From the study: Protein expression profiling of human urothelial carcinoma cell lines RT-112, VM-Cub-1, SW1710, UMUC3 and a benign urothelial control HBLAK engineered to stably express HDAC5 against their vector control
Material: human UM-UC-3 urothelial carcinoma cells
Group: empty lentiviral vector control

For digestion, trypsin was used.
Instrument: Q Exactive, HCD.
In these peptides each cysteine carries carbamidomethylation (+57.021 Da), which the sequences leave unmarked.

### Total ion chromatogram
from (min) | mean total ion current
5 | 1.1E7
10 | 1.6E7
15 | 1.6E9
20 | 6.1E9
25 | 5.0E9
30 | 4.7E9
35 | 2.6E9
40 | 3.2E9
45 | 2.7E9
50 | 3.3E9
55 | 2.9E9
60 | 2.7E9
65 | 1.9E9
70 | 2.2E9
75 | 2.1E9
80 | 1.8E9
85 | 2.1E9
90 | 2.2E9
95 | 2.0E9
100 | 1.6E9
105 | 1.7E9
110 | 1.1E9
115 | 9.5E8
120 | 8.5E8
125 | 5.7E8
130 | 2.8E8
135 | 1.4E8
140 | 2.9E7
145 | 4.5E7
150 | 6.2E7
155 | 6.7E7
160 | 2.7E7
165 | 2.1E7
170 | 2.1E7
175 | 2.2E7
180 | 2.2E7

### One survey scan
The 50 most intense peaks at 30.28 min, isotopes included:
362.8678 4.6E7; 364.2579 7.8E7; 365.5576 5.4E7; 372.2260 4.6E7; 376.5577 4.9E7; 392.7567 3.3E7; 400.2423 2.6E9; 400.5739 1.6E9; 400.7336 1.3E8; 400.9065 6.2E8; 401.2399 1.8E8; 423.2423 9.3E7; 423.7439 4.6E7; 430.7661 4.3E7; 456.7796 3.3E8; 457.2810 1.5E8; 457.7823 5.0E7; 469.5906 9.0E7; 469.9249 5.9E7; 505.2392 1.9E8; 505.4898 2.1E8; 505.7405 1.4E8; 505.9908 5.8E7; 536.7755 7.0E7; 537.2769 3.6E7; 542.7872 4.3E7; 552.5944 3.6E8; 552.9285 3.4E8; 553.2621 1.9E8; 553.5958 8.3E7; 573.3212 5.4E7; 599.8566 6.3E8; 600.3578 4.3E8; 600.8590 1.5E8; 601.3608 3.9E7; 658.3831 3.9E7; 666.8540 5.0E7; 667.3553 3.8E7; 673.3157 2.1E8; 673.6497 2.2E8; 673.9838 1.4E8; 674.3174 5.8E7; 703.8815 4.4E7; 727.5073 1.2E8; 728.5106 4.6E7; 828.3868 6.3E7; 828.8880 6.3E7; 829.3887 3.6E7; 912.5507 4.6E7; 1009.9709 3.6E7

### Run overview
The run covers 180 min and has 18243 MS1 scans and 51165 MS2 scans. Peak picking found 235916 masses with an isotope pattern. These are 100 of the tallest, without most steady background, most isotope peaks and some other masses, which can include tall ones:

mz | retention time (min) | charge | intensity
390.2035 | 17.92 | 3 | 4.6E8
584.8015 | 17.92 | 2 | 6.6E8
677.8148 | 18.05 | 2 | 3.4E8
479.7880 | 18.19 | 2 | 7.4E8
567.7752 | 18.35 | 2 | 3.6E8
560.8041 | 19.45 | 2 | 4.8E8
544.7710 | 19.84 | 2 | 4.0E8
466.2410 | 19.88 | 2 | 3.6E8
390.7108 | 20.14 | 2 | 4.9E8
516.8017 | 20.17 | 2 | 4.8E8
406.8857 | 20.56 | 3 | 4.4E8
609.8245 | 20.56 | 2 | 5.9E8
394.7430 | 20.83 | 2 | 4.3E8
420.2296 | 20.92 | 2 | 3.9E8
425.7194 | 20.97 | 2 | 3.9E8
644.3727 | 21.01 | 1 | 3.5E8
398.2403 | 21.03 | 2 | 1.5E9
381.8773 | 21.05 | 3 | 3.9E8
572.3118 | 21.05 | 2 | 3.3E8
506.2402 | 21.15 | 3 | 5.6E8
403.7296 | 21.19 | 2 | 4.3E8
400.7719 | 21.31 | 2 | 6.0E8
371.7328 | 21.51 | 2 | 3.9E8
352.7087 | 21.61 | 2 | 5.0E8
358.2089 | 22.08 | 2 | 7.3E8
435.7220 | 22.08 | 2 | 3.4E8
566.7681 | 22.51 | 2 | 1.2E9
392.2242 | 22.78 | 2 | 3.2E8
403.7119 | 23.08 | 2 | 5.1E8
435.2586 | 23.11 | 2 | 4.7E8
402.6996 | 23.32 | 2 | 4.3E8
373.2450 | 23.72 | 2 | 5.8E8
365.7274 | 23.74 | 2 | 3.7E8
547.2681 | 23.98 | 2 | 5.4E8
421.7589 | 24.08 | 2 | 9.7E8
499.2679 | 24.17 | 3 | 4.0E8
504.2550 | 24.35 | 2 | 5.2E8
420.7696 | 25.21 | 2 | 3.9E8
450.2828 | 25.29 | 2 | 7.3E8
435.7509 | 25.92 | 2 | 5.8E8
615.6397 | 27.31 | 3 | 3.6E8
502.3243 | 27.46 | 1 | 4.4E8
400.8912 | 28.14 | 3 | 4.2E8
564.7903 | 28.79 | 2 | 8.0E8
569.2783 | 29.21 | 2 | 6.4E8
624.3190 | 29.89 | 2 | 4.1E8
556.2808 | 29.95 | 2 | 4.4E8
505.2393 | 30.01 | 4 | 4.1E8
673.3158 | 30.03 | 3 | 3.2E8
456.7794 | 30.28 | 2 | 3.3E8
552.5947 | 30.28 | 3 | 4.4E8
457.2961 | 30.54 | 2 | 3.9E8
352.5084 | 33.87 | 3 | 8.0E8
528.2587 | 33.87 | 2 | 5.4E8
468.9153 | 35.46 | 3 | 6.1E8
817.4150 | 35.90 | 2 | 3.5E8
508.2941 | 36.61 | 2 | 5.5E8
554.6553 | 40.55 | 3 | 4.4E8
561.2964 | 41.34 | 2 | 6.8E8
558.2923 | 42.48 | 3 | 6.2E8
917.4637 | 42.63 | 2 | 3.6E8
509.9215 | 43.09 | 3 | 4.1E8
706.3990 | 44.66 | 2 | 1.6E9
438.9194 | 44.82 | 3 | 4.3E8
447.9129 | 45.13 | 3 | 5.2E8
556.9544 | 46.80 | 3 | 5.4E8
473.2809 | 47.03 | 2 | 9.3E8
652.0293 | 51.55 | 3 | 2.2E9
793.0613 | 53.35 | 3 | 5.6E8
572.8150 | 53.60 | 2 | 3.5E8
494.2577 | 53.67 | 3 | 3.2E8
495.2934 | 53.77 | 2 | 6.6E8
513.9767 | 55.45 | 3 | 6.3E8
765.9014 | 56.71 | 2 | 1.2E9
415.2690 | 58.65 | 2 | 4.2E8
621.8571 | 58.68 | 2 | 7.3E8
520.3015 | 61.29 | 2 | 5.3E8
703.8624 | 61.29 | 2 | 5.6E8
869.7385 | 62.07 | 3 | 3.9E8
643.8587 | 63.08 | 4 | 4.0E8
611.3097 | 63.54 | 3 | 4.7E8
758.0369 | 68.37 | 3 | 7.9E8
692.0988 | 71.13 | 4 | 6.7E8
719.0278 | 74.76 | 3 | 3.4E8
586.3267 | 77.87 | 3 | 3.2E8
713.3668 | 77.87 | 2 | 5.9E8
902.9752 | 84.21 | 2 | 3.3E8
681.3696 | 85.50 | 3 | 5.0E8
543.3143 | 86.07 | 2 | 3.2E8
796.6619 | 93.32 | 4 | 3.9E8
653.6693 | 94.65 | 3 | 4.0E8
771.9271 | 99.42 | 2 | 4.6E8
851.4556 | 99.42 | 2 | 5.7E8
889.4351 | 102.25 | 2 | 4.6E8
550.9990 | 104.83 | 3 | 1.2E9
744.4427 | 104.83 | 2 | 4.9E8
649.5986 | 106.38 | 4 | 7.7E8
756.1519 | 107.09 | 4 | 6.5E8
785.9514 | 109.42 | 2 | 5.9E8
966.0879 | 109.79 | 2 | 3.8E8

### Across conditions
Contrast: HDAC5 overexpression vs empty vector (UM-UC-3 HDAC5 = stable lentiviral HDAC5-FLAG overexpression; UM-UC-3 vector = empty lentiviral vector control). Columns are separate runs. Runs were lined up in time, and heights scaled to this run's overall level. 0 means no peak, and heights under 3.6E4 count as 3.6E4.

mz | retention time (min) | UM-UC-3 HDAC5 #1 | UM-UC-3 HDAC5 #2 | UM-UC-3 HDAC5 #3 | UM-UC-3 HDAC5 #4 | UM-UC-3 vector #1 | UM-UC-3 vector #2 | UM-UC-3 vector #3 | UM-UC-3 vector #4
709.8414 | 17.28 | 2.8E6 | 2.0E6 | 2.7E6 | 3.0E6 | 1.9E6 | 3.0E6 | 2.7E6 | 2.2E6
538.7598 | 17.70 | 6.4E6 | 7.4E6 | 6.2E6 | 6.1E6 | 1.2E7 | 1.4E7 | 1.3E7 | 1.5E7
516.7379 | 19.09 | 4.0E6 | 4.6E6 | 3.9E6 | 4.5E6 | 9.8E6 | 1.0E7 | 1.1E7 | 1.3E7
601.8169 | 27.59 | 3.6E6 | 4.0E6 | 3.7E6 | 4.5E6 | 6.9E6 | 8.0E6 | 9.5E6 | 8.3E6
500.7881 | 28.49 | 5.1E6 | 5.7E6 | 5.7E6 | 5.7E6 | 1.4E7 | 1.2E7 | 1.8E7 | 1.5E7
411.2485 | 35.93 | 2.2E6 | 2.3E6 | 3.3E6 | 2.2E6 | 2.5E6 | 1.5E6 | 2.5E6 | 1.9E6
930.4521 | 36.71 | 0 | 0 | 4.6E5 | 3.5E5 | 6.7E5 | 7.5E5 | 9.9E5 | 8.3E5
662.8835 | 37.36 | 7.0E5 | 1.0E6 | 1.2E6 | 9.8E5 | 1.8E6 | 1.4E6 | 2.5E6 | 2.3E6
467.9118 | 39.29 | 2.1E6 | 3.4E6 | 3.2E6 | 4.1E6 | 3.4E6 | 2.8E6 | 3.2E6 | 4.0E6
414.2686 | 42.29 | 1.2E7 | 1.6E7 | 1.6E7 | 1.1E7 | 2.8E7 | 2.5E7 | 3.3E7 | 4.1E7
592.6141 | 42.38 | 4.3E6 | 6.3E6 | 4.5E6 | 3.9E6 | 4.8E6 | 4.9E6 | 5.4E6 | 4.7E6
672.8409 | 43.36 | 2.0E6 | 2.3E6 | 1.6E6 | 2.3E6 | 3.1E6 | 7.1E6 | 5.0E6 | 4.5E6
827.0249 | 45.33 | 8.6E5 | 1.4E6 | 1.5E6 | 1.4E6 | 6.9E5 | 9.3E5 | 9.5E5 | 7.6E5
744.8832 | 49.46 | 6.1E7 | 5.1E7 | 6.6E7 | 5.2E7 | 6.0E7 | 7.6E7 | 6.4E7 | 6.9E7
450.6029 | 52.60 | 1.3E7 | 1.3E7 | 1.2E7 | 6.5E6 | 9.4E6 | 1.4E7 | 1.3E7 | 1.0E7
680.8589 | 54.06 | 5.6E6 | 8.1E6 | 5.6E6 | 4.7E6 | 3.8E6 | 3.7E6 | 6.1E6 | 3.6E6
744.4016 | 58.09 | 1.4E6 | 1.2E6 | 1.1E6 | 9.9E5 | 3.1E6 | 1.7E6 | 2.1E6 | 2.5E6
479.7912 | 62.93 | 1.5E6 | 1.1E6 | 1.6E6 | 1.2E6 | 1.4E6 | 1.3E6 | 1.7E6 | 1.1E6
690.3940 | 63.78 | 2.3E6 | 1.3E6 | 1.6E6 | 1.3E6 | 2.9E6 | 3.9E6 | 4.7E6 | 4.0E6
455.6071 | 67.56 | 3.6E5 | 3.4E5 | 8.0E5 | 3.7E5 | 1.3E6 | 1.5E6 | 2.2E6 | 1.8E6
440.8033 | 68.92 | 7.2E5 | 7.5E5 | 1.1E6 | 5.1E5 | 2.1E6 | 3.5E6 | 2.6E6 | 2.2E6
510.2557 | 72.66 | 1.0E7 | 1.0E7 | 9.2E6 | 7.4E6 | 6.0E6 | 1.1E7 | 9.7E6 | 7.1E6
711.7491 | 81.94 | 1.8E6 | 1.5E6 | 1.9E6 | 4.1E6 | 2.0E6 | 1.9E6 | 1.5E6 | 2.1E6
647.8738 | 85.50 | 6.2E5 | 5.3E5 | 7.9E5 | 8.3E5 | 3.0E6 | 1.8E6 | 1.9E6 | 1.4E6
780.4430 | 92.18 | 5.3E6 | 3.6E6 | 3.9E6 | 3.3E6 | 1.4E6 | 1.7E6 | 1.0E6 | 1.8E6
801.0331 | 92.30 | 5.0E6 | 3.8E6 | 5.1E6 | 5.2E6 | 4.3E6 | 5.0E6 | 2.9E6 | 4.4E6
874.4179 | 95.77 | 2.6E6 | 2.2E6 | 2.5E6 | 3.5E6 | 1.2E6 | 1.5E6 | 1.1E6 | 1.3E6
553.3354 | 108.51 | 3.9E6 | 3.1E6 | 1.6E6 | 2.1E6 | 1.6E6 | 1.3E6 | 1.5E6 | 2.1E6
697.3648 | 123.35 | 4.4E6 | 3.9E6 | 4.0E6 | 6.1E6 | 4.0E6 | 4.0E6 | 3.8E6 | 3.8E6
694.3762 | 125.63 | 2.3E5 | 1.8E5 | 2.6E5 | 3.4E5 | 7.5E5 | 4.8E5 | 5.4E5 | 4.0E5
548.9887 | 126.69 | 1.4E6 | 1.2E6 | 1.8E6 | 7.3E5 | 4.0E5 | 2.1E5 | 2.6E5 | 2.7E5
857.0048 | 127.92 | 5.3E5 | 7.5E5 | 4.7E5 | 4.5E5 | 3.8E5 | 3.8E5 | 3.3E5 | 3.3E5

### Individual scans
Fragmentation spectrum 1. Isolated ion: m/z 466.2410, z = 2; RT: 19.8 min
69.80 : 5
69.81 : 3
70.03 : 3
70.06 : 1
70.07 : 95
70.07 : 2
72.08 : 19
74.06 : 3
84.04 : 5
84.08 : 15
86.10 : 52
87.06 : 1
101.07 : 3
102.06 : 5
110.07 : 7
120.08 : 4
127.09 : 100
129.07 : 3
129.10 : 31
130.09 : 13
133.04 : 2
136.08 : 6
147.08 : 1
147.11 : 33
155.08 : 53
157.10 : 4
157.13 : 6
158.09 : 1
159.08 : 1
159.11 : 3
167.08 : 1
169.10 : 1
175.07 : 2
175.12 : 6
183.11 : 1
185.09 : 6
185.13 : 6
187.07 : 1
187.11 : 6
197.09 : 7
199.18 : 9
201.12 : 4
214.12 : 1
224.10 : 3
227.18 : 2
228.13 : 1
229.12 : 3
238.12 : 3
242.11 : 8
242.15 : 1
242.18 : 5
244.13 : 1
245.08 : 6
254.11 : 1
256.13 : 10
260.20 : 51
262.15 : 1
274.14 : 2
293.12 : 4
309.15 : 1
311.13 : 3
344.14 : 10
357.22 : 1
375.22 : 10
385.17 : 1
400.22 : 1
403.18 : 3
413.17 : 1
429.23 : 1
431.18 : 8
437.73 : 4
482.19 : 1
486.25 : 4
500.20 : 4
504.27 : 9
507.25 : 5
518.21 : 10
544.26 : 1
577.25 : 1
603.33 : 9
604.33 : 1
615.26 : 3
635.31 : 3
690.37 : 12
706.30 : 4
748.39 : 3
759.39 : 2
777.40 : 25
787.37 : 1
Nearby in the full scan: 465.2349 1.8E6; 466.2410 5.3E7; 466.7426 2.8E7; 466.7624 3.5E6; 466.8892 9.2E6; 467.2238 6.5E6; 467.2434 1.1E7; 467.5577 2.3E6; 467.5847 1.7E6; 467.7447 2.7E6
Likeliest peptide: GPSSVEDIK - 99%
From: Nucleophosmin (NPM1, P06748)
Peak labels: 70.07 (immonium P); 72.08 (immonium V); 84.04 (immonium E-H2O); 84.08 (immonium K-NH3); 86.10 (immonium L/I); 102.06 (immonium E); 127.09 (a2+); 129.10 (y1-H2O+); 130.09 (y1-NH3+); 147.08 (int SS-CO); 147.11 (y1+); 155.08 (b2+); 157.10 (int PS-CO); 159.11 (int SV-CO); 167.08 (int PS-H2O); 169.10 (int SV-H2O); 175.07 (int SS); 185.09 (int PS); 187.11 (int SV); 201.12 (int VE-CO); 214.12 (a3+); 224.10 (b3-H2O+); 229.12 (int VE); 242.11 (b3+); 242.18 (y2-H2O+); 245.08 (int ED); 256.13 (int SSV-H2O); 260.20 (y2+); 274.14 (int SSV); 311.13 (b4-H2O+); 344.14 (int VED); 375.22 (y3+); 403.18 (int SSVE); 431.18 (int SVED); 437.73 (y8++); 486.25 (y4-H2O+); 504.27 (y4+); 603.33 (y5+); 615.26 (int PSSVED); 690.37 (y6+); 759.39 (y7-H2O+); 777.40 (y7+)

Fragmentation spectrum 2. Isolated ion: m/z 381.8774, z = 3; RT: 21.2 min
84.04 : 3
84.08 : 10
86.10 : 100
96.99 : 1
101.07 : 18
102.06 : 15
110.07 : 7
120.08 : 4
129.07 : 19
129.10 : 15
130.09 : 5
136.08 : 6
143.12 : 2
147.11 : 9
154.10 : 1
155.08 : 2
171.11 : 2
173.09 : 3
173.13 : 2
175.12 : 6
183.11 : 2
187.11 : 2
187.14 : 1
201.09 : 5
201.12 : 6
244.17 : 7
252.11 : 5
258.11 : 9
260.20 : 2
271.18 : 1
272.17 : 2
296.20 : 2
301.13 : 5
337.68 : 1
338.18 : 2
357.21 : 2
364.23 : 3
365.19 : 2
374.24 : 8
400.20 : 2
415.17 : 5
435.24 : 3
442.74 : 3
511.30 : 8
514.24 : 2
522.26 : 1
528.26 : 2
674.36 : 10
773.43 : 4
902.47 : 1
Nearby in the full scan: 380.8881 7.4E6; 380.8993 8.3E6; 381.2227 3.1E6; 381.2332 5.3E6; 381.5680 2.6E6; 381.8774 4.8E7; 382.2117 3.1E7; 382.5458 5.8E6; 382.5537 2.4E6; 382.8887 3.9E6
Likeliest peptide: IGAEVYHNLK - 99%
From: Alpha-enolase (ENO1, P06733)
Peak labels: 84.04 (immonium E-H2O); 84.08 (immonium K-NH3); 86.10 (immonium L/I); 101.07 (int GA-CO); 102.06 (immonium E); 110.07 (immonium H); 129.07 (int GA); 129.10 (y1-H2O+); 130.09 (y1-NH3+); 136.08 (immonium Y); 143.12 (a2+); 147.11 (y1+); 171.11 (b2+); 173.09 (int AE-CO); 201.09 (int AE); 252.11 (int HN); 258.11 (int GAE); 260.20 (y2+); 301.13 (int YH); 337.68 (y5++); 357.21 (y3-NH3+); 365.19 (int HNL); 374.24 (y3+); 400.20 (int VYH); 415.17 (int YHN); 442.74 (y7-H2O++); 511.30 (y4+); 514.24 (int VYHN); 528.26 (int YHNL); 674.36 (y5+); 773.43 (y6+); 902.47 (y7+)

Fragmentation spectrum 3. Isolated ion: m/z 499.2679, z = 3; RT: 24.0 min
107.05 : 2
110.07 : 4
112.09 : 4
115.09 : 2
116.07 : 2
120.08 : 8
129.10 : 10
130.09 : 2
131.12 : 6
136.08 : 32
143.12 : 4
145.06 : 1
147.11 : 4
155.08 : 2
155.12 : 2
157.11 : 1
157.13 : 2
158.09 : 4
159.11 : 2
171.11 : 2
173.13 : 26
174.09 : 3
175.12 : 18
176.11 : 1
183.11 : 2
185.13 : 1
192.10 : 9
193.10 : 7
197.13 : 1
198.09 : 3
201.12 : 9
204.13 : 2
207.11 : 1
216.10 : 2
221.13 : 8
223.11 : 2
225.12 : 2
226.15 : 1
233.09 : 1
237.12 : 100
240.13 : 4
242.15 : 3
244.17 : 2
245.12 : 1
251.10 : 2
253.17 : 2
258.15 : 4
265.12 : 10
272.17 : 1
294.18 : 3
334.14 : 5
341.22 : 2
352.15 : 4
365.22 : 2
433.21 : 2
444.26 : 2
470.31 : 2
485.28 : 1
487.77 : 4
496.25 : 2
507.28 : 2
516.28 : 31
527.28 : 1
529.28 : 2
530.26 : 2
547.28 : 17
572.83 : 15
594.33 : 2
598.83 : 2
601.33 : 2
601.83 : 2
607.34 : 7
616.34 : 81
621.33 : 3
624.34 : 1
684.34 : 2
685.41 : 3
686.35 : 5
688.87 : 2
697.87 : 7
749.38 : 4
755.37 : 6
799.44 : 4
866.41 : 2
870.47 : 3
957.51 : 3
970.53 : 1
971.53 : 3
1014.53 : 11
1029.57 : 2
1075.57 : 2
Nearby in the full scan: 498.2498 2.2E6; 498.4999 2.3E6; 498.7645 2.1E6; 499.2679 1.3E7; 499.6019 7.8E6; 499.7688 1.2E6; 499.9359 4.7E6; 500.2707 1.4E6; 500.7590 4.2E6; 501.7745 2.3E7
Likeliest peptide: TYSLGSALRPSTSR - 99%
From: Vimentin (VIM, P08670)
Peak labels: 112.09 (immonium R-NH3); 136.08 (immonium Y); 143.12 (int LG-CO); 145.06 (int GS); 157.11 (y1-H2O+); 157.13 (int AL-CO); 158.09 (y1-NH3+); 171.11 (int LG); 173.13 (int SL-CO); 175.12 (y1+); 183.11 (int SL-H2O); 185.13 (int AL); 198.09 (int GSA-H2O); 201.12 (int SL); 216.10 (int GSA); 223.11 (int YS-CO); 233.09 (int YS-H2O); 237.12 (a2+); 240.13 (int SLG-H2O); 245.12 (y2-NH3+); 251.10 (int YS); 258.15 (int SLG); 265.12 (b2+); 334.14 (b3-H2O+); 352.15 (b3+); 444.26 (y8++); 487.77 (y9++); 507.28 (y10-H2O++); 516.28 (y10++); 529.28 (y5-H2O+); 530.26 (y5-NH3+); 547.28 (y5+); 572.83 (y11++); 607.34 (y12-H2O++); 616.34 (y12++); 686.35 (y6-NH3+); 688.87 (y13-H2O++); 697.87 (y13++); 799.44 (y7-NH3+); 870.47 (y8-NH3+); 957.51 (y9-NH3+); 1014.53 (y10-NH3+)

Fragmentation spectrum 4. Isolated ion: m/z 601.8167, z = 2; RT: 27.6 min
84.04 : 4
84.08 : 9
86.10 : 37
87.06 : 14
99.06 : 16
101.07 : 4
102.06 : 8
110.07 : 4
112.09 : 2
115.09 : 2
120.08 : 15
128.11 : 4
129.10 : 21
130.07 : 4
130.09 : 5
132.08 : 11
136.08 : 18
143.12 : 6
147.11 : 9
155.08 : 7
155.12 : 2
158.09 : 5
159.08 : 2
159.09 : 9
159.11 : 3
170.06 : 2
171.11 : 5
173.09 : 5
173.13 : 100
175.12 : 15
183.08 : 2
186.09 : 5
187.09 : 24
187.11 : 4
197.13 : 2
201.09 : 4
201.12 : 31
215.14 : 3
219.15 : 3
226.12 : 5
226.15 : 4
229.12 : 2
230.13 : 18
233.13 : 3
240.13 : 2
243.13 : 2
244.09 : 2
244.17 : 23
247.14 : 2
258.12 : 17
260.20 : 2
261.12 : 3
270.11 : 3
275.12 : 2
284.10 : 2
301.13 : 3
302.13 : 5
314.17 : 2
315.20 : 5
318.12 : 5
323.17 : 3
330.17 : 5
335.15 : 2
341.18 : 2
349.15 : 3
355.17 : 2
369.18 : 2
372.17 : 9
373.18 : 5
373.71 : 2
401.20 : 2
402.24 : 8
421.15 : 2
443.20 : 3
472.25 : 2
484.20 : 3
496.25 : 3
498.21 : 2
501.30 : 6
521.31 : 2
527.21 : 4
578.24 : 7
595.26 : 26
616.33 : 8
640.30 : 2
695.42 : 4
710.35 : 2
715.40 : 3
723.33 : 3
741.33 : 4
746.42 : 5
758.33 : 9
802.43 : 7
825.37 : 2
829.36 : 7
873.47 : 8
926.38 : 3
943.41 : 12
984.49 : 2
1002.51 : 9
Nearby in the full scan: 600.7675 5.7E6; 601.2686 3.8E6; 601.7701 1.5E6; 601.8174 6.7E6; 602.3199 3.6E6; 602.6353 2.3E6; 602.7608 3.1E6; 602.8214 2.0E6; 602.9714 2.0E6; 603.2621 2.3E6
Likeliest peptide: SIEASVDVSAPK - 99%
From: Protein AHNAK2 (AHNAK2, Q8IVF2)
Peak labels: 84.04 (immonium E-H2O); 84.08 (immonium K-NH3); 86.10 (immonium L/I); 102.06 (immonium E); 129.10 (y1-H2O+); 130.09 (y1-NH3+); 147.11 (y1+); 173.13 (a2+); 201.12 (b2+); 226.15 (y2-H2O+); 244.17 (y2+); 302.13 (int SVD); 314.17 (int IEA); 315.20 (y3+); 330.17 (b3+); 401.20 (b4+); 402.24 (y4+); 501.30 (y5+); 616.33 (y6+); 715.40 (y7+); 802.43 (y8+); 873.47 (y9+); 984.49 (y10-H2O+); 1002.51 (y10+)
Likely interfering peptide: AWNAYPYCR, charge 2, m/z 600.77; its peaks: 175.12 (y1+); 258.12 (b2+); 335.15 (y2+); 372.17 (b3+); 443.20 (b4+); 498.21 (y3+); 595.26 (y4+); 758.33 (y5+); 829.36 (y6+); 943.41 (y7+)

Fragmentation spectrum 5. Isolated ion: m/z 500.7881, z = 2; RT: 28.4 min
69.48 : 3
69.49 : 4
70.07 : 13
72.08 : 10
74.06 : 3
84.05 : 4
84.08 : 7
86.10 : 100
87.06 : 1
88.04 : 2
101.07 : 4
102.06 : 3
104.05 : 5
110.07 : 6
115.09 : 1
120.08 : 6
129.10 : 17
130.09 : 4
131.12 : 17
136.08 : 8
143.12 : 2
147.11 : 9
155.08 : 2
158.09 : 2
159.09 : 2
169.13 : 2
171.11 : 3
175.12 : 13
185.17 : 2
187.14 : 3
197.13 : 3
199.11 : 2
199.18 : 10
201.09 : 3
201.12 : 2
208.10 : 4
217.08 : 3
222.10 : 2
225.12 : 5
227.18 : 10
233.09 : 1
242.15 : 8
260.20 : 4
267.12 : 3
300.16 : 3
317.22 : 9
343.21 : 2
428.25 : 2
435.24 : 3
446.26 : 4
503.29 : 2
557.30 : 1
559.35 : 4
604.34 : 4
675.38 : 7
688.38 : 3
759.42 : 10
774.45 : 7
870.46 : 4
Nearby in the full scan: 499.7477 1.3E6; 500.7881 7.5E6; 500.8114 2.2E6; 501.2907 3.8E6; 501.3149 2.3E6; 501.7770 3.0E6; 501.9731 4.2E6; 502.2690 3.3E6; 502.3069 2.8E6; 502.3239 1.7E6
Likeliest peptide: LQAEIEGLK - 99%
From: Keratin, type II cytoskeletal 8 (KRT8, P05787) (or a close relative)
Peak labels: 84.05 (immonium E-H2O); 84.08 (immonium K-NH3); 86.10 (immonium L/I); 101.07 (immonium Q); 102.06 (immonium E); 129.10 (y1-H2O+); 130.09 (y1-NH3+); 143.12 (int GL-CO); 147.11 (y1+); 171.11 (int GL); 201.09 (int AE); 225.12 (b2-NH3+); 242.15 (b2+); 260.20 (y2+); 300.16 (int IEG); 317.22 (y3+); 428.25 (y4-H2O+); 435.24 (y8-H2O++); 446.26 (y4+); 559.35 (y5+); 688.38 (y6+); 759.42 (y7+); 870.46 (y8-NH3+)
Likely interfering peptide: LLVATSVAAR, charge 2, m/z 500.81; its peaks: 175.12 (y1+); 227.18 (b2+); 503.29 (y5+); 604.34 (y6+); 675.38 (y7+); 774.45 (y8+)

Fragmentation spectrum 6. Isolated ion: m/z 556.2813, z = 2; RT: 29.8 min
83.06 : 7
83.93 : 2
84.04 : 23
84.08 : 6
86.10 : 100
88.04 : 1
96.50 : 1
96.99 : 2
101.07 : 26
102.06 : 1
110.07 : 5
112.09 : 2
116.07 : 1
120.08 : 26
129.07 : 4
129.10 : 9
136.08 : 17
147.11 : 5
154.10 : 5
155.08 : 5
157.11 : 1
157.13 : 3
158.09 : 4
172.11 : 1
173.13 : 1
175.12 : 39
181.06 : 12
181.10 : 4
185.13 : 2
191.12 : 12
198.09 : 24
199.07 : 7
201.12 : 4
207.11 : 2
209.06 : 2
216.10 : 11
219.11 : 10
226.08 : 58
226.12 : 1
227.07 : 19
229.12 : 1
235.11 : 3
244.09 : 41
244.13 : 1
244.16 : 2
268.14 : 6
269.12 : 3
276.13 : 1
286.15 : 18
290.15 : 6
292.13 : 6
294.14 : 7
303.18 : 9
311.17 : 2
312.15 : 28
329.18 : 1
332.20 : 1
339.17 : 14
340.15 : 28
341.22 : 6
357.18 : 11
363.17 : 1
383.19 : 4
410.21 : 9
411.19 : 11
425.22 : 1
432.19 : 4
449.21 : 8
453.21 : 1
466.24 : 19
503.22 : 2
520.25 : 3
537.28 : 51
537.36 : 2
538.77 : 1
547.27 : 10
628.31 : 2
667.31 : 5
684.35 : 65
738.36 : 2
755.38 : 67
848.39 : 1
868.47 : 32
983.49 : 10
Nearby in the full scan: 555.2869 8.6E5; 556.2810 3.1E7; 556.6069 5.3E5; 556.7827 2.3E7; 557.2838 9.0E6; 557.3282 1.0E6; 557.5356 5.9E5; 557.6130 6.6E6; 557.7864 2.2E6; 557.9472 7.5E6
Likeliest peptide: QDIAFAYQR - 99%
From: Annexin A2 (ANXA2, P07355)
Peak labels: 84.04 (immonium Q-NH3); 86.10 (immonium L/I); 88.04 (immonium D); 101.07 (a1+); 112.09 (immonium R-NH3); 120.08 (immonium F); 136.08 (immonium Y); 157.11 (y1-H2O+); 157.13 (int IA-CO); 158.09 (y1-NH3+); 175.12 (y1+); 185.13 (int IA); 191.12 (int AF-CO); 201.12 (int DI-CO); 207.11 (int AY-CO); 216.10 (a2+); 219.11 (int AF); 226.08 (b2-H2O+); 227.07 (b2-NH3+); 229.12 (int DI); 235.11 (int AY); 244.09 (b2+); 286.15 (y2-NH3+); 290.15 (int AFA); 292.13 (int YQ); 303.18 (y2+); 329.18 (a3+); 332.20 (int IAF); 339.17 (b3-H2O+); 340.15 (b3-NH3+); 357.18 (b3+); 363.17 (int AYQ); 410.21 (b4-H2O+); 411.19 (b4-NH3+); 449.21 (y3-NH3+); 453.21 (int AFAY); 466.24 (y3+); 520.25 (y4-NH3+); 537.28 (y4+); 547.27 (precursor-H2O++); 628.31 (b6-H2O+); 667.31 (y5-NH3+); 684.35 (y5+); 738.36 (y6-NH3+); 755.38 (y6+); 868.47 (y7+); 983.49 (y8+)

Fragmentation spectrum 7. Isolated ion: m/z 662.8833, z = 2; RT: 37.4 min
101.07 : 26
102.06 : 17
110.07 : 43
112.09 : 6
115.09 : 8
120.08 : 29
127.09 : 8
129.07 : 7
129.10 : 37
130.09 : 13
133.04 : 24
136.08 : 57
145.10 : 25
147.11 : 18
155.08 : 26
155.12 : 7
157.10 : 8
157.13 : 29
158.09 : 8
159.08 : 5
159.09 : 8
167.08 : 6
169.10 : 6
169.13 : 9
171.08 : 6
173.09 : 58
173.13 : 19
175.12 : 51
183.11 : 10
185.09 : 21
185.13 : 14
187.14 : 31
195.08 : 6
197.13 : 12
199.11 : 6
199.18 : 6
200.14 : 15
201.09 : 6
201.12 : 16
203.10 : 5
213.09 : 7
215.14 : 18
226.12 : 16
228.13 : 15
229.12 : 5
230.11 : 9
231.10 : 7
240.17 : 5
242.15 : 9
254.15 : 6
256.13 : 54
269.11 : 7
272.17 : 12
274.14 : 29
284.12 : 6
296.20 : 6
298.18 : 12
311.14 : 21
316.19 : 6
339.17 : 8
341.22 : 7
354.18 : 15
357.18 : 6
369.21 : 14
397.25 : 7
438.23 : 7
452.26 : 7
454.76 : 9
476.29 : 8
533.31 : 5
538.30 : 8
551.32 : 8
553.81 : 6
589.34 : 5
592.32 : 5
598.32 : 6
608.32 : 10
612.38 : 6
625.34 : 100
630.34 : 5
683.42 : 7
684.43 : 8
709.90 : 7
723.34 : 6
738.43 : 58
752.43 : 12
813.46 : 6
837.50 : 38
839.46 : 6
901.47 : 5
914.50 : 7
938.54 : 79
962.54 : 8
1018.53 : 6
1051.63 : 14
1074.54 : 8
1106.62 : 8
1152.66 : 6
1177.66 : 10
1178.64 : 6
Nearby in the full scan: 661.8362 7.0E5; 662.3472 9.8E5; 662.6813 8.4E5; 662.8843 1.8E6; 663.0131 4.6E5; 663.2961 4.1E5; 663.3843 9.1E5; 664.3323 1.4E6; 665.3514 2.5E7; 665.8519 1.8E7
Likeliest peptide: TATITVLPQQPR - 99%
From: Tyrosine-protein kinase receptor UFO (AXL, P30530)
Peak labels: 101.07 (immonium Q); 112.09 (immonium R-NH3); 145.10 (a2+); 155.08 (b2-H2O+); 158.09 (y1-NH3+); 173.09 (b2+); 175.12 (y1+); 256.13 (b3-H2O+); 272.17 (y2+); 274.14 (b3+); 298.18 (int TIT-H2O); 316.19 (int TIT); 354.18 (int PQQ); 369.21 (b4-H2O+); 608.32 (y5-NH3+); 625.34 (y5+); 738.43 (y6+); 837.50 (y7+); 938.54 (y8+); 1051.63 (y9+)

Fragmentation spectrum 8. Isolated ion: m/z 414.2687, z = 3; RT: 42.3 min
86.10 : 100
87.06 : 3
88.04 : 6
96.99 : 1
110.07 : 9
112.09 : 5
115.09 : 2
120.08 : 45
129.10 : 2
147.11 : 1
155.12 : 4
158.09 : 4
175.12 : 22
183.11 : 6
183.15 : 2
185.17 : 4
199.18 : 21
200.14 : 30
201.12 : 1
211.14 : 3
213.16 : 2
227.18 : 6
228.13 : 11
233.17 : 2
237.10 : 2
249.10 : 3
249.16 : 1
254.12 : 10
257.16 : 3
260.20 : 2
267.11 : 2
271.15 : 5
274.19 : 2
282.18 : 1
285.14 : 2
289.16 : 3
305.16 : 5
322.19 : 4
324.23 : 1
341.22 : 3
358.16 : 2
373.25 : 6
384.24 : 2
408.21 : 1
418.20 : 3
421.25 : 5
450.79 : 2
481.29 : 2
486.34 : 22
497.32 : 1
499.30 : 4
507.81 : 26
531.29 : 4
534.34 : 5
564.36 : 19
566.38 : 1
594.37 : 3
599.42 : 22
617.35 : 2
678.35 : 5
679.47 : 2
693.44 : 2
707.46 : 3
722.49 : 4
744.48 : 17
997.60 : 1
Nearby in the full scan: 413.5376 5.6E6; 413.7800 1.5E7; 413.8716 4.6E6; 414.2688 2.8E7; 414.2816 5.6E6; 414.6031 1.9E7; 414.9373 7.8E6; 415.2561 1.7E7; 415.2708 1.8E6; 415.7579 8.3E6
Likeliest peptide: LINRPIIVFR - 99%
From: Fascin (FSCN1, Q16658)
Peak labels: 86.10 (immonium L/I); 87.06 (immonium N); 112.09 (immonium R-NH3); 120.08 (immonium F); 158.09 (y1-NH3+); 175.12 (y1+); 183.15 (int PI-CO); 185.17 (int IV-CO); 199.18 (a2+); 200.14 (int IN-CO); 211.14 (int PI); 213.16 (int IV); 227.18 (b2+); 228.13 (int IN); 249.16 (b4++); 271.15 (int NR); 305.16 (y2-NH3+); 322.19 (y2+); 324.23 (int PII); 341.22 (b3+); 384.24 (int INR); 421.25 (y3+); 450.79 (y7++); 481.29 (int INRP); 497.32 (b4+); 499.30 (y8-NH3++); 507.81 (y8++); 534.34 (y4+); 564.36 (y9++); 566.38 (a5+); 594.37 (b5+); 679.47 (a6+); 707.46 (b6+); 744.48 (y6+); 997.60 (y8-NH3+)

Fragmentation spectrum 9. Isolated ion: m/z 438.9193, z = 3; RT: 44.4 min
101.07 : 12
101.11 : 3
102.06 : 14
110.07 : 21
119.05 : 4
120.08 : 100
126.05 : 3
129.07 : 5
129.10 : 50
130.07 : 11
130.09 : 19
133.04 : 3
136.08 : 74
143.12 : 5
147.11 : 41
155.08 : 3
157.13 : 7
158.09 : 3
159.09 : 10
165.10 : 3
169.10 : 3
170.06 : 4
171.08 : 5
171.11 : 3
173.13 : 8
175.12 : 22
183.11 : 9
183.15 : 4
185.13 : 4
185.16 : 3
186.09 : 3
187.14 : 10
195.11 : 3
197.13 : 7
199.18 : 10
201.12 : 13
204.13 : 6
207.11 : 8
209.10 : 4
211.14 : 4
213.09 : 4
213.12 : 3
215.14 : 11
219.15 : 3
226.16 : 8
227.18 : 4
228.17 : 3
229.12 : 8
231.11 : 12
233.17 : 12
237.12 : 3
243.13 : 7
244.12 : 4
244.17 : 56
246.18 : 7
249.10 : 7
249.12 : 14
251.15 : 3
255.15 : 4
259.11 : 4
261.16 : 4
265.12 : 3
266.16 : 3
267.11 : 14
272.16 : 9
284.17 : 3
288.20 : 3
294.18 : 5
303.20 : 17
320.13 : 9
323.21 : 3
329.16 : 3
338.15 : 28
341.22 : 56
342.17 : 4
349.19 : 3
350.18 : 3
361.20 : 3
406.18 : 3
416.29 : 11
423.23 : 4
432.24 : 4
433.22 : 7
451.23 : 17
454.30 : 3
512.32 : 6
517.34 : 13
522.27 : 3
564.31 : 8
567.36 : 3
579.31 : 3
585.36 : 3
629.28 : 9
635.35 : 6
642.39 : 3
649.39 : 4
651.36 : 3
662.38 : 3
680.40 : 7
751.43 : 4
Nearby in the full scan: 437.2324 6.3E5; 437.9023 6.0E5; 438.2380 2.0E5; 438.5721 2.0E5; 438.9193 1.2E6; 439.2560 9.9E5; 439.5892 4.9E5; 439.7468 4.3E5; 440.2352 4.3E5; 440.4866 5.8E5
Likeliest peptide: EHALLAYTLGVK - 99%
From: Elongation factor 1-alpha 1 (EEF1A1, P68104) (or a close relative)
Peak labels: 101.11 (immonium K); 102.06 (a1+); 110.07 (immonium H); 129.10 (y1-H2O+); 130.09 (y1-NH3+); 136.08 (immonium Y); 147.11 (y1+); 228.17 (y2-H2O+); 246.18 (y2+); 249.10 (b2-H2O+); 267.11 (b2+); 272.16 (int TLG); 303.20 (y3+); 320.13 (b3-H2O+); 338.15 (b3+); 416.29 (y4+); 423.23 (a4+); 433.22 (b4-H2O+); 451.23 (b4+); 517.34 (y5+); 564.31 (b5+); 635.35 (b6+); 662.38 (y6-H2O+); 680.40 (y6+); 751.43 (y7+)

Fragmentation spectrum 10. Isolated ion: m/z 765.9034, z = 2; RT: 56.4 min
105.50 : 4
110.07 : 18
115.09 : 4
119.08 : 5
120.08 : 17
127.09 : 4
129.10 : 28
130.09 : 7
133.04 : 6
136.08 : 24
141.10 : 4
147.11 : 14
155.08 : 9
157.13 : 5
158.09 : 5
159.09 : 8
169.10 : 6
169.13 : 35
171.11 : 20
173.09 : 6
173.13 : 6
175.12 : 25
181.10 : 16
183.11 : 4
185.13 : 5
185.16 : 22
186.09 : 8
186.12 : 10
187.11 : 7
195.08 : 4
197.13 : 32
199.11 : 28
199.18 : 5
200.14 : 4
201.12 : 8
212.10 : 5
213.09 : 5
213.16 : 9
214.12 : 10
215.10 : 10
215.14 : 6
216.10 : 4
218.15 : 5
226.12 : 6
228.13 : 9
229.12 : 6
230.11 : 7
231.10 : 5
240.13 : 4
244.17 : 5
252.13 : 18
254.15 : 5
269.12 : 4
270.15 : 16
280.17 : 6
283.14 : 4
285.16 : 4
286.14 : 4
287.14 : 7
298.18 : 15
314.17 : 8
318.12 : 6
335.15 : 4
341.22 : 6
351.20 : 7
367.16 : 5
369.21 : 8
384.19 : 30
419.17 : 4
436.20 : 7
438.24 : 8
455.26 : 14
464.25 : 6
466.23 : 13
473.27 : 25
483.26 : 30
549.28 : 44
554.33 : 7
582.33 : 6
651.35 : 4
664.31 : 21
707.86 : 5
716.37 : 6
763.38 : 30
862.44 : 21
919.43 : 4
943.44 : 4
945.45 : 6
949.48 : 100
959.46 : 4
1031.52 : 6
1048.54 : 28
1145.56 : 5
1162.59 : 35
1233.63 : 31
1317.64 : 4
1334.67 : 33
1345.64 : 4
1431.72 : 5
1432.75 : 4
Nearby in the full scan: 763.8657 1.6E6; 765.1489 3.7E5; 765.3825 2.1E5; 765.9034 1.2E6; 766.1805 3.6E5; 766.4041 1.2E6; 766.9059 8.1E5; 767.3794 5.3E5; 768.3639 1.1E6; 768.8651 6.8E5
Likeliest peptide: VPTANVSVVDLTCR - 99%
From: Glyceraldehyde-3-phosphate dehydrogenase (GAPDH, P04406)
Peak labels: 133.04 (immonium C(cam)); 155.08 (int TA-H2O); 158.09 (y1-NH3+); 169.10 (int VS-H2O); 169.13 (a2+); 171.11 (int PT-CO); 173.09 (int TA); 175.12 (y1+); 181.10 (int PT-H2O); 186.09 (int AN); 186.12 (int NV-CO); 187.11 (int VS); 197.13 (b2+); 199.11 (int PT); 201.12 (int DL-CO); 214.12 (int NV); 215.10 (int VD); 215.14 (int LT); 229.12 (int DL); 252.13 (int PTA-H2O); 269.12 (int TAN-H2O); 270.15 (int PTA); 280.17 (b3-H2O+); 285.16 (int ANV); 287.14 (int TAN); 298.18 (b3+); 314.17 (int VVD); 318.12 (y2-NH3+); 335.15 (y2+); 341.22 (a4+); 351.20 (b4-H2O+); 369.21 (b4+); 384.19 (int PTAN); 419.17 (y3-NH3+); 436.20 (y3+); 455.26 (a5+); 466.23 (b5-NH3+); 483.26 (b5+); 549.28 (y4+); 554.33 (a6+); 582.33 (b6+); 651.35 (b7-H2O+); 664.31 (y5+); 707.86 (y13-NH3++); 716.37 (y13++); 763.38 (y6+); 862.44 (y7+); 949.48 (y8+); 1031.52 (y9-NH3+); 1048.54 (y9+); 1145.56 (y10-NH3+); 1162.59 (y10+); 1233.63 (y11+); 1317.64 (y12-NH3+); 1334.67 (y12+); 1431.72 (y13+)

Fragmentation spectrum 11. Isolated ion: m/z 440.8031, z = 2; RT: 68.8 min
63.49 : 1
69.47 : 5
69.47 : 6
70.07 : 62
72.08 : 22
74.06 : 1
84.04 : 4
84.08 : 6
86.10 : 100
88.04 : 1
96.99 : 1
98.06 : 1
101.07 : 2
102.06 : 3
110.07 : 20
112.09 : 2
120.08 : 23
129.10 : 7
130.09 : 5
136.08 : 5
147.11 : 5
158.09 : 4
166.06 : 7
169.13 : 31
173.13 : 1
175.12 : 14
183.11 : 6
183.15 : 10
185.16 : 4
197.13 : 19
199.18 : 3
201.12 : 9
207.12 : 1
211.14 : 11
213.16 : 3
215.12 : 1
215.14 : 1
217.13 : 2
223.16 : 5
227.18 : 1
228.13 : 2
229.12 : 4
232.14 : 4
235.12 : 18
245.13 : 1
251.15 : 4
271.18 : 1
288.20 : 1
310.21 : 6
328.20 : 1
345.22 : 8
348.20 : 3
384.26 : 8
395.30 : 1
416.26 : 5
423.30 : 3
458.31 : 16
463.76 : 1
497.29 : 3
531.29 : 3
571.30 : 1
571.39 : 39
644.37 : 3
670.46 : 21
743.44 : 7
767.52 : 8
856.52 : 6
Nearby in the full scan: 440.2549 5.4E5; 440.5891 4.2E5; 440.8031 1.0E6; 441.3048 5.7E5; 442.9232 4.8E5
Likeliest peptide: LPVLLLGR - 99%
From: Serine protease HTRA1 (HTRA1, Q92743)
Peak labels: 70.07 (immonium P); 72.08 (immonium V); 86.10 (immonium L/I); 112.09 (immonium R-NH3); 158.09 (y1-NH3+); 169.13 (int PV-CO); 175.12 (y1+); 183.15 (a2+); 185.16 (int VL-CO); 197.13 (int PV); 199.18 (int LL-CO); 211.14 (b2+); 213.16 (int VL); 215.12 (y2-NH3+); 227.18 (int LL); 232.14 (y2+); 310.21 (b3+); 328.20 (y3-NH3+); 345.22 (y3+); 384.26 (y7++); 395.30 (a4+); 423.30 (b4+); 458.31 (y4+); 571.39 (y5+); 670.46 (y6+); 767.52 (y7+)

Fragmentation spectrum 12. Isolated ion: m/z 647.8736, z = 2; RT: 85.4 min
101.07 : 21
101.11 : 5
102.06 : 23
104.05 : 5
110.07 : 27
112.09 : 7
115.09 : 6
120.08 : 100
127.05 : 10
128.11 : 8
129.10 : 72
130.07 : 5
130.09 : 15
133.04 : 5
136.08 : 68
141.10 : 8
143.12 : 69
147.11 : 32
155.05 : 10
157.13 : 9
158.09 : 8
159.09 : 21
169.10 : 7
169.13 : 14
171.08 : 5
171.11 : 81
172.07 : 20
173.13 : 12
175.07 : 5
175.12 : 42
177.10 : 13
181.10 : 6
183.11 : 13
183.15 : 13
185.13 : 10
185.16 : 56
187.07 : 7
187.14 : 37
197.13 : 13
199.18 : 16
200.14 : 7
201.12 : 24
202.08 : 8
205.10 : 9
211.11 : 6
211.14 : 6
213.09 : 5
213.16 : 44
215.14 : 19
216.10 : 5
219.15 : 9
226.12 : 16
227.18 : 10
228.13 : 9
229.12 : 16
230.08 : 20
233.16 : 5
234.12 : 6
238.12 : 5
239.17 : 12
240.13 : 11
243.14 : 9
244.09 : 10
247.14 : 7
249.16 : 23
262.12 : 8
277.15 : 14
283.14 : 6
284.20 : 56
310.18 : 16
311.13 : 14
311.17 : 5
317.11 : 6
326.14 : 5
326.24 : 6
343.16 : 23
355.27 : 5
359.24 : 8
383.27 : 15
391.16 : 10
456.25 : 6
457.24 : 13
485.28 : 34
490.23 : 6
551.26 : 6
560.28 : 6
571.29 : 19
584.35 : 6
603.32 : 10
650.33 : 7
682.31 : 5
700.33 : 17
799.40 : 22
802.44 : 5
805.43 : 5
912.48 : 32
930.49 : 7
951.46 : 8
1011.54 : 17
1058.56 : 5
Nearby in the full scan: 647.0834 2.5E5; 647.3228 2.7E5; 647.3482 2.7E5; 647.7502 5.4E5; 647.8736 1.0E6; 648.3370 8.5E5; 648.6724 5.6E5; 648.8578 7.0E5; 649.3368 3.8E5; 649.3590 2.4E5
Likeliest peptide: AVIVLVENFYK - 99%
From: Protein S100-A16 (S100A16, Q96FQ6)
Peak labels: 101.11 (immonium K); 102.06 (immonium E); 120.08 (immonium F); 129.10 (y1-H2O+); 130.09 (y1-NH3+); 136.08 (immonium Y); 143.12 (a2+); 147.11 (y1+); 171.11 (b2+); 284.20 (b3+); 310.18 (y2+); 326.24 (int IVL); 343.16 (int VEN); 355.27 (a4+); 383.27 (b4+); 391.16 (int ENF); 456.25 (int LVEN); 457.24 (y3+); 490.23 (int VENF); 571.29 (y4+); 682.31 (y5-H2O+); 700.33 (y5+); 799.40 (y6+); 912.48 (y7+); 1011.54 (y8+)

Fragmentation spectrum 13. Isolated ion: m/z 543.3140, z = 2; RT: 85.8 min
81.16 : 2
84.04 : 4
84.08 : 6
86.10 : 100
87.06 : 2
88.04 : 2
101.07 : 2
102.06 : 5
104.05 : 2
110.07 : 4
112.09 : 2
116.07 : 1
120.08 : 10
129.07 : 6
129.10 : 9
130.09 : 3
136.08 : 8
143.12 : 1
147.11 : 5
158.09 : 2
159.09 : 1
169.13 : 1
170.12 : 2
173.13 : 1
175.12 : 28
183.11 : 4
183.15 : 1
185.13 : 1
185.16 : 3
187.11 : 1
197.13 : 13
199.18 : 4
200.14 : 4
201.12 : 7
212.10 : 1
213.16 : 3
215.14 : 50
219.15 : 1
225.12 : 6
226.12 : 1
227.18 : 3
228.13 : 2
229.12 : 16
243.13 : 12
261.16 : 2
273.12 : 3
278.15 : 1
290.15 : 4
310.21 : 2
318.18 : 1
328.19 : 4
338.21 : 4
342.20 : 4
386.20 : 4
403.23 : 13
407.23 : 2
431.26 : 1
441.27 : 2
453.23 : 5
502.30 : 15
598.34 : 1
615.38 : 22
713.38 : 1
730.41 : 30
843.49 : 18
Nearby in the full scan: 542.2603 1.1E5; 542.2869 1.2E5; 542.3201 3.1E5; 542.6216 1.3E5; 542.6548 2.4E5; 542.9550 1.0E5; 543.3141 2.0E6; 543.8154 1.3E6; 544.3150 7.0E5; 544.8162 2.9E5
Likeliest peptide: EIIDLVLDR - 99%
From: Tubulin alpha-1B chain (TUBA1B, P68363) (or a close relative)
Peak labels: 84.04 (immonium E-H2O); 86.10 (immonium L/I); 88.04 (immonium D); 102.06 (a1+); 112.09 (immonium R-NH3); 158.09 (y1-NH3+); 175.12 (y1+); 185.16 (int LV-CO); 199.18 (int II-CO); 201.12 (int ID-CO); 213.16 (int LV); 215.14 (a2+); 225.12 (b2-H2O+); 227.18 (int II); 229.12 (int ID); 243.13 (b2+); 273.12 (y2-NH3+); 290.15 (y2+); 328.19 (int DLV); 338.21 (b3-H2O+); 342.20 (int IID); 386.20 (y3-NH3+); 403.23 (y3+); 441.27 (int IDLV); 453.23 (b4-H2O+); 502.30 (y4+); 615.38 (y5+); 713.38 (y6-NH3+); 730.41 (y6+); 843.49 (y7+)

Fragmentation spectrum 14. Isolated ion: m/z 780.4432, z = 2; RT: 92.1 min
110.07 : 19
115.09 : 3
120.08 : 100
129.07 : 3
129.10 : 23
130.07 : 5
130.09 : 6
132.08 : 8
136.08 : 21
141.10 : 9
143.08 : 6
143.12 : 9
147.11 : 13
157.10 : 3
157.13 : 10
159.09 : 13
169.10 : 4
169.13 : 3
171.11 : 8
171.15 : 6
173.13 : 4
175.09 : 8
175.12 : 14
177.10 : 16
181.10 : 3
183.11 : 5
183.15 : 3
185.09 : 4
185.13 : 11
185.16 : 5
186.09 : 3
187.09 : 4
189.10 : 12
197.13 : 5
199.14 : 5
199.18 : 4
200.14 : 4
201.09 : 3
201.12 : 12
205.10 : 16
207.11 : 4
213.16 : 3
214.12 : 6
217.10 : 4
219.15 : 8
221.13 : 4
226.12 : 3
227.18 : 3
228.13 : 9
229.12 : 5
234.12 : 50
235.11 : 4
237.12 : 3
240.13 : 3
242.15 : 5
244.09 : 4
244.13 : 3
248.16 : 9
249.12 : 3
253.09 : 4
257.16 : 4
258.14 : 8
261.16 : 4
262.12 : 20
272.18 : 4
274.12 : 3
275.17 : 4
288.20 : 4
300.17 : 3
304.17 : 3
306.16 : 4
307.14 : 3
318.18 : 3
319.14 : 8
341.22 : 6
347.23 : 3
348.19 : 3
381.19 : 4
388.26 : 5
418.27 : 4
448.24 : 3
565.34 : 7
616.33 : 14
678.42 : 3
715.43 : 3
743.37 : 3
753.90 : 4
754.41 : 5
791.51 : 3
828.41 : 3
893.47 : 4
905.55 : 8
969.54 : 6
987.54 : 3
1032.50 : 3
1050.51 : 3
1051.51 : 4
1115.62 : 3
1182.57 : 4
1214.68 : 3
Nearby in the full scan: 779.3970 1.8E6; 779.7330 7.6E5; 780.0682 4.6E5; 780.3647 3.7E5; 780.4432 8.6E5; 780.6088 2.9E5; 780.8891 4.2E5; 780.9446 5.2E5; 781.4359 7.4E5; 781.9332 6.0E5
Likeliest peptide: LAENNINLIFAVTK - 99%
From: Integrin beta-5 (ITGB5, P18084)
Peak labels: 120.08 (immonium F); 129.10 (y1-H2O+); 130.09 (y1-NH3+); 147.11 (y1+); 157.13 (a2+); 185.13 (b2+); 248.16 (y2+); 318.18 (int FAV); 341.22 (int INL); 347.23 (y3+); 418.27 (y4+); 565.34 (y5+); 678.42 (y6+); 791.51 (y7+); 905.55 (y8+)

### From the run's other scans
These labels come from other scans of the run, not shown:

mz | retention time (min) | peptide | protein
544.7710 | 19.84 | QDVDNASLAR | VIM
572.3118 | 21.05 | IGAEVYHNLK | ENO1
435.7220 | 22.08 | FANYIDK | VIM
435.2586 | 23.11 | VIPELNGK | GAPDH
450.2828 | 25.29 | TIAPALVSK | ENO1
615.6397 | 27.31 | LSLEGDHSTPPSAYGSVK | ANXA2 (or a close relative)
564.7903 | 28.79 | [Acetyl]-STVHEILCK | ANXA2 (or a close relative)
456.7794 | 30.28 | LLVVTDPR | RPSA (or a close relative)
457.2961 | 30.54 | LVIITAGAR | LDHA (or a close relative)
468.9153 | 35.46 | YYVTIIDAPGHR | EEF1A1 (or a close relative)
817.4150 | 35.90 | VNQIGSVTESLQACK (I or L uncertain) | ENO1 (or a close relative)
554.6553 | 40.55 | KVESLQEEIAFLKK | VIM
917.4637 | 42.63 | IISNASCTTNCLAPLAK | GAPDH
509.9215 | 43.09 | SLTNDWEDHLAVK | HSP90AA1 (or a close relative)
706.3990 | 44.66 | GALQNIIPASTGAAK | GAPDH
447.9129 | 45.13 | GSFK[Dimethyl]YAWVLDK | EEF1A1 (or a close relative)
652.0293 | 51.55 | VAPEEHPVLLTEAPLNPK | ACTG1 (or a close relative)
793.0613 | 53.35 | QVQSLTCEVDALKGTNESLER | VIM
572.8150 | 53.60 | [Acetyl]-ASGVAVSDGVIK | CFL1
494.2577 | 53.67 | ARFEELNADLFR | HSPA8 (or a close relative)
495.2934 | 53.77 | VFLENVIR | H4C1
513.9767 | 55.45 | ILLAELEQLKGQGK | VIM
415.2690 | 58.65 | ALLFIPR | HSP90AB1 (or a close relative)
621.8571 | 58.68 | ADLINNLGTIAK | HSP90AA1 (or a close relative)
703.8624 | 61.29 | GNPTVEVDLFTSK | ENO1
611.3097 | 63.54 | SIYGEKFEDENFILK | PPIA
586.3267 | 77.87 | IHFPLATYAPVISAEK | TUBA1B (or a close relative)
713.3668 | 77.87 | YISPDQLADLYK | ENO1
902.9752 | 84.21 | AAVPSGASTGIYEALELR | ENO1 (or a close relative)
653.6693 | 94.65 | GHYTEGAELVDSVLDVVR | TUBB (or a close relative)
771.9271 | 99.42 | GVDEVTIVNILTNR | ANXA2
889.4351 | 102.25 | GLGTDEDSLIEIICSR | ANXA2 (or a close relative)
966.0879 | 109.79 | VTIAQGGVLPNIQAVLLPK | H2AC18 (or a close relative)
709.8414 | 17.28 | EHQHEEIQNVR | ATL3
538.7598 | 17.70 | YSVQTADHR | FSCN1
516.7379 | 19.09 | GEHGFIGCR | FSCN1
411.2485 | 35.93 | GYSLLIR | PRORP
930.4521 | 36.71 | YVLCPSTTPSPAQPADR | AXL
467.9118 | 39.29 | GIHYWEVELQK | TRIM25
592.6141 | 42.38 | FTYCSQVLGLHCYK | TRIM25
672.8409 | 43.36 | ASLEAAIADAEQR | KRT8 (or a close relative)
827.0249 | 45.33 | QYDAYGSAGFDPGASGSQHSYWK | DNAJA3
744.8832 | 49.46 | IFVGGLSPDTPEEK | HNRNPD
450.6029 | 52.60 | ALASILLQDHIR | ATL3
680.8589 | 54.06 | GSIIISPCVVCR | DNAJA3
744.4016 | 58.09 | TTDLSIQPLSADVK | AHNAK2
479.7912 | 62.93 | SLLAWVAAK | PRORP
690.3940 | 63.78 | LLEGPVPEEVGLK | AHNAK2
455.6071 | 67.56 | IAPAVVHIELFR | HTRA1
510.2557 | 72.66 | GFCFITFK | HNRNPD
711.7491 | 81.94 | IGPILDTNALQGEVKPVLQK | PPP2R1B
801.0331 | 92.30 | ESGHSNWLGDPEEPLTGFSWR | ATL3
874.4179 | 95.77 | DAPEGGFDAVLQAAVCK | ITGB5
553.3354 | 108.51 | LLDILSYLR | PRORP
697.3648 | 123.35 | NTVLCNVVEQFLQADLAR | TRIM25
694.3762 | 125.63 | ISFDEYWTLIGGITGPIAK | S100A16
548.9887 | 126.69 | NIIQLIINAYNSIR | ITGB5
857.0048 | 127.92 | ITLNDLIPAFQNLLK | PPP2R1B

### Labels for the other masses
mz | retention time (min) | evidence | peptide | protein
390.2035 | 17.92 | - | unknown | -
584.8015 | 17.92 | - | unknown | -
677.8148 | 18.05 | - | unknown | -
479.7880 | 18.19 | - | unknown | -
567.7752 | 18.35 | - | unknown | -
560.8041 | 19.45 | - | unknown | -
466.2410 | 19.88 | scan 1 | GPSSVEDIK | NPM1
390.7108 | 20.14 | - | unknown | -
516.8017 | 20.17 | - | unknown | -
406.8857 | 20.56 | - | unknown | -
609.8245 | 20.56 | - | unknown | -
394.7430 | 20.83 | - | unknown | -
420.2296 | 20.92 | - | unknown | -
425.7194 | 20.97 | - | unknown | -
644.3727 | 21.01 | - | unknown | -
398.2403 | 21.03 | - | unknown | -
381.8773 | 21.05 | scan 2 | IGAEVYHNLK | ENO1
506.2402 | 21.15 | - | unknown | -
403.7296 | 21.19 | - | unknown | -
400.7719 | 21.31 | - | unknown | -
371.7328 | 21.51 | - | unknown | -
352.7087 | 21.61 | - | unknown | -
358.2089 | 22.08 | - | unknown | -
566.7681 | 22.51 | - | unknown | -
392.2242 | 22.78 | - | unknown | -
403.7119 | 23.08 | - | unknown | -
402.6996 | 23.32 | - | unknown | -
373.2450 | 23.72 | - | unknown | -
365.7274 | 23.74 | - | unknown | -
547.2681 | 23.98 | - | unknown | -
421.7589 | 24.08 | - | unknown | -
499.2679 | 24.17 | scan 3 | TYSLGSALRPSTSR | VIM
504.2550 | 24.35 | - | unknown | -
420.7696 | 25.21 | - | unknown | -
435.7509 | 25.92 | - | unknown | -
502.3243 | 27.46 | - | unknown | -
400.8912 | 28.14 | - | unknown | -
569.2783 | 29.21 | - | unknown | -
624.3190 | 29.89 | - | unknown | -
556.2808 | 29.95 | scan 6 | QDIAFAYQR | ANXA2
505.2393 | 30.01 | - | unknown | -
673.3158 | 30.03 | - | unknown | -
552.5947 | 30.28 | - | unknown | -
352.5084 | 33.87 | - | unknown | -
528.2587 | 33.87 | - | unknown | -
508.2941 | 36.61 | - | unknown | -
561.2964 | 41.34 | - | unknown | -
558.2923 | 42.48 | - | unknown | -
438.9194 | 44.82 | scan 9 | EHALLAYTLGVK | EEF1A1 (or a close relative)
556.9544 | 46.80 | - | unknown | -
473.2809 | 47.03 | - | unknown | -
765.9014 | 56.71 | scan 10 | VPTANVSVVDLTCR | GAPDH
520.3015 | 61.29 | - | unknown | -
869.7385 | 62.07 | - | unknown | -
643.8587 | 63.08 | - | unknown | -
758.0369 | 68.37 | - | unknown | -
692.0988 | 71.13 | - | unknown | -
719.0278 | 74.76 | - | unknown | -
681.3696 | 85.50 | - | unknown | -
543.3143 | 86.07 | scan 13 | EIIDLVLDR | TUBA1B (or a close relative)
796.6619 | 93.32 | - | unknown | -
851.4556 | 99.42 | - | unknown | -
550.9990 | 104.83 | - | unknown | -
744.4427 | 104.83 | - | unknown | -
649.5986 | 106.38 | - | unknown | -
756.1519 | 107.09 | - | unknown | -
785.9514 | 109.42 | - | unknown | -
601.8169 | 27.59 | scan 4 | SIEASVDVSAPK | AHNAK2
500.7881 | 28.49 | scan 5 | LQAEIEGLK | KRT8 (or a close relative)
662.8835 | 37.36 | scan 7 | TATITVLPQQPR | AXL
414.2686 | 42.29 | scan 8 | LINRPIIVFR | FSCN1
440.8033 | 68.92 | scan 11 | LPVLLLGR | HTRA1
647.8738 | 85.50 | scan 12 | AVIVLVENFYK | S100A16
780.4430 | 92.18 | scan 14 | LAENNINLIFAVTK | ITGB5

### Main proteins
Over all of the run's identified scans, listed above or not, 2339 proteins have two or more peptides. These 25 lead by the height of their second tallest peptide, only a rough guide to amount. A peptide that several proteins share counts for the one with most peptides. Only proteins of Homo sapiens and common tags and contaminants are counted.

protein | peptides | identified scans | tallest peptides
Actin, cytoplasmic 2 (ACTG1, P63261) | 29 | 104 | 2.6E9 2.2E9 1.6E9
Glyceraldehyde-3-phosphate dehydrogenase (GAPDH, P04406) | 27 | 98 | 1.6E9 1.2E9 4.7E8
Elongation factor 1-alpha 1 (EEF1A1, P68104) (or a close relative) | 25 | 71 | 1.8E9 9.7E8 9.5E8
Histone H4 (H4C1, P62805) | 10 | 41 | 6.6E8 6.5E8 6.2E8
Histone H2A type 2-A (H2AC18, Q6FI13) (or a close relative) | 5 | 22 | 8.6E8 6.4E8 3.8E8
Vimentin (VIM, P08670) | 47 | 146 | 6.6E8 6.3E8 5.6E8
Alpha-enolase (ENO1, P06733) | 34 | 111 | 7.3E8 5.9E8 5.6E8
Heat shock protein HSP 90-alpha (HSP90AA1, P07900) | 43 | 93 | 7.3E8 5.9E8 4.1E8
Peptidyl-prolyl cis-trans isomerase A (PPIA, P62937) | 12 | 51 | 6.6E8 4.7E8 3.1E8
Annexin A2 (ANXA2, P07355) | 29 | 67 | 8.0E8 4.6E8 4.6E8
Heat shock protein HSP 90-beta (HSP90AB1, P08238) | 30 | 57 | 7.8E8 4.2E8 2.4E8
Heat shock cognate 71 kDa protein (HSPA8, P11142) | 36 | 72 | 3.4E8 3.3E8 3.2E8
Tubulin alpha-1B chain (TUBA1B, P68363) (or a close relative) | 27 | 98 | 5.3E8 3.2E8 3.2E8
Peroxiredoxin-1 (PRDX1, Q06830) | 13 | 21 | 2.6E8 2.5E8 1.9E8
Tubulin beta chain (TUBB, P07437) | 29 | 76 | 4.0E8 2.4E8 2.1E8
60 kDa heat shock protein, mitochondrial (HSPD1, P10809) | 38 | 84 | 2.3E8 2.3E8 1.9E8
Pyruvate kinase PKM (PKM, P14618) | 34 | 63 | 2.9E8 2.2E8 1.9E8
L-lactate dehydrogenase B chain (LDHB, P07195) | 17 | 38 | 3.7E8 2.2E8 1.8E8
Cofilin-1 (CFL1, P23528) | 11 | 17 | 3.5E8 2.1E8 1.3E8
Nucleophosmin (NPM1, P06748) | 15 | 25 | 3.6E8 2.0E8 6.6E7
Heterogeneous nuclear ribonucleoproteins A2/B1 (HNRNPA2B1, P22626) | 22 | 41 | 1.9E8 1.8E8 1.2E8
Elongation factor 2 (EEF2, P13639) | 45 | 83 | 2.6E8 1.7E8 1.5E8
Profilin-1 (PFN1, P07737) | 13 | 38 | 2.9E8 1.7E8 1.0E8
Nucleoside diphosphate kinase A (NME1, P15531) | 16 | 29 | 1.7E8 1.7E8 9.5E7
Stress-70 protein, mitochondrial (HSPA9, P38646) | 30 | 67 | 2.1E8 1.6E8 1.5E8

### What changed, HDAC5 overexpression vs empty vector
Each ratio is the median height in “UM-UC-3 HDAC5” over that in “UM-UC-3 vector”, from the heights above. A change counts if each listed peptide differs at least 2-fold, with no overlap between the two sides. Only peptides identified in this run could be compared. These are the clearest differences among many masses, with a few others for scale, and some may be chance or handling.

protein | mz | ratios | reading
Integrin beta-5 (ITGB5, P18084) | 780.4430, 874.4179, 548.9887 | 2.4, 2.04, 4.9 | higher in UM-UC-3 HDAC5
DnaJ homolog subfamily A member 3, mitochondrial (DNAJA3, Q96EY1) | 680.8589, 827.0249 | 1.49, 1.7 | no clear change
Serine/threonine-protein phosphatase 2A 65 kDa regulatory subunit A beta isoform (PPP2R1B, P30154) | 711.7491, 857.0048 | 0.95, 1.4 | no clear change
Atlastin-3 (ATL3, Q6DD88) | 450.6029, 801.0331, 709.8414 | 1.1, 1.2, 1.1 | no clear change
Mitochondrial ribonuclease P catalytic subunit (PRORP, O15091) | 411.2485, 553.3354, 479.7912 | 1, 1.7, 1 | no clear change
E3 ubiquitin/ISG15 ligase TRIM25 (TRIM25, Q14258) | 592.6141, 697.3648, 467.9118 | 0.91, 1.1, 1 | no clear change
Heterogeneous nuclear ribonucleoprotein D0 (HNRNPD, Q14103) | 744.8832, 510.2557 | 0.85, 1.1 | no clear change
Protein AHNAK2 (AHNAK2, Q8IVF2) | 601.8169, 744.4016, 690.3940 | 0.47, 0.5, 0.37 | lower in UM-UC-3 HDAC5
Fascin (FSCN1, Q16658) | 414.2686, 538.7598, 516.7379 | 0.46, 0.47, 0.4 | lower in UM-UC-3 HDAC5
Protein S100-A16 (S100A16, Q96FQ6) | 647.8738, 694.3762 | 0.38, 0.48 | lower in UM-UC-3 HDAC5
Keratin, type II cytoskeletal 8 (KRT8, P05787) | 500.7881, 672.8409 | 0.39, 0.45 | lower in UM-UC-3 HDAC5
Tyrosine-protein kinase receptor UFO (AXL, P30530) | 662.8835, 930.4521 | 0.48, 0.24 | lower in UM-UC-3 HDAC5
Serine protease HTRA1 (HTRA1, Q92743) | 440.8033, 455.6071 | 0.31, 0.22 | lower in UM-UC-3 HDAC5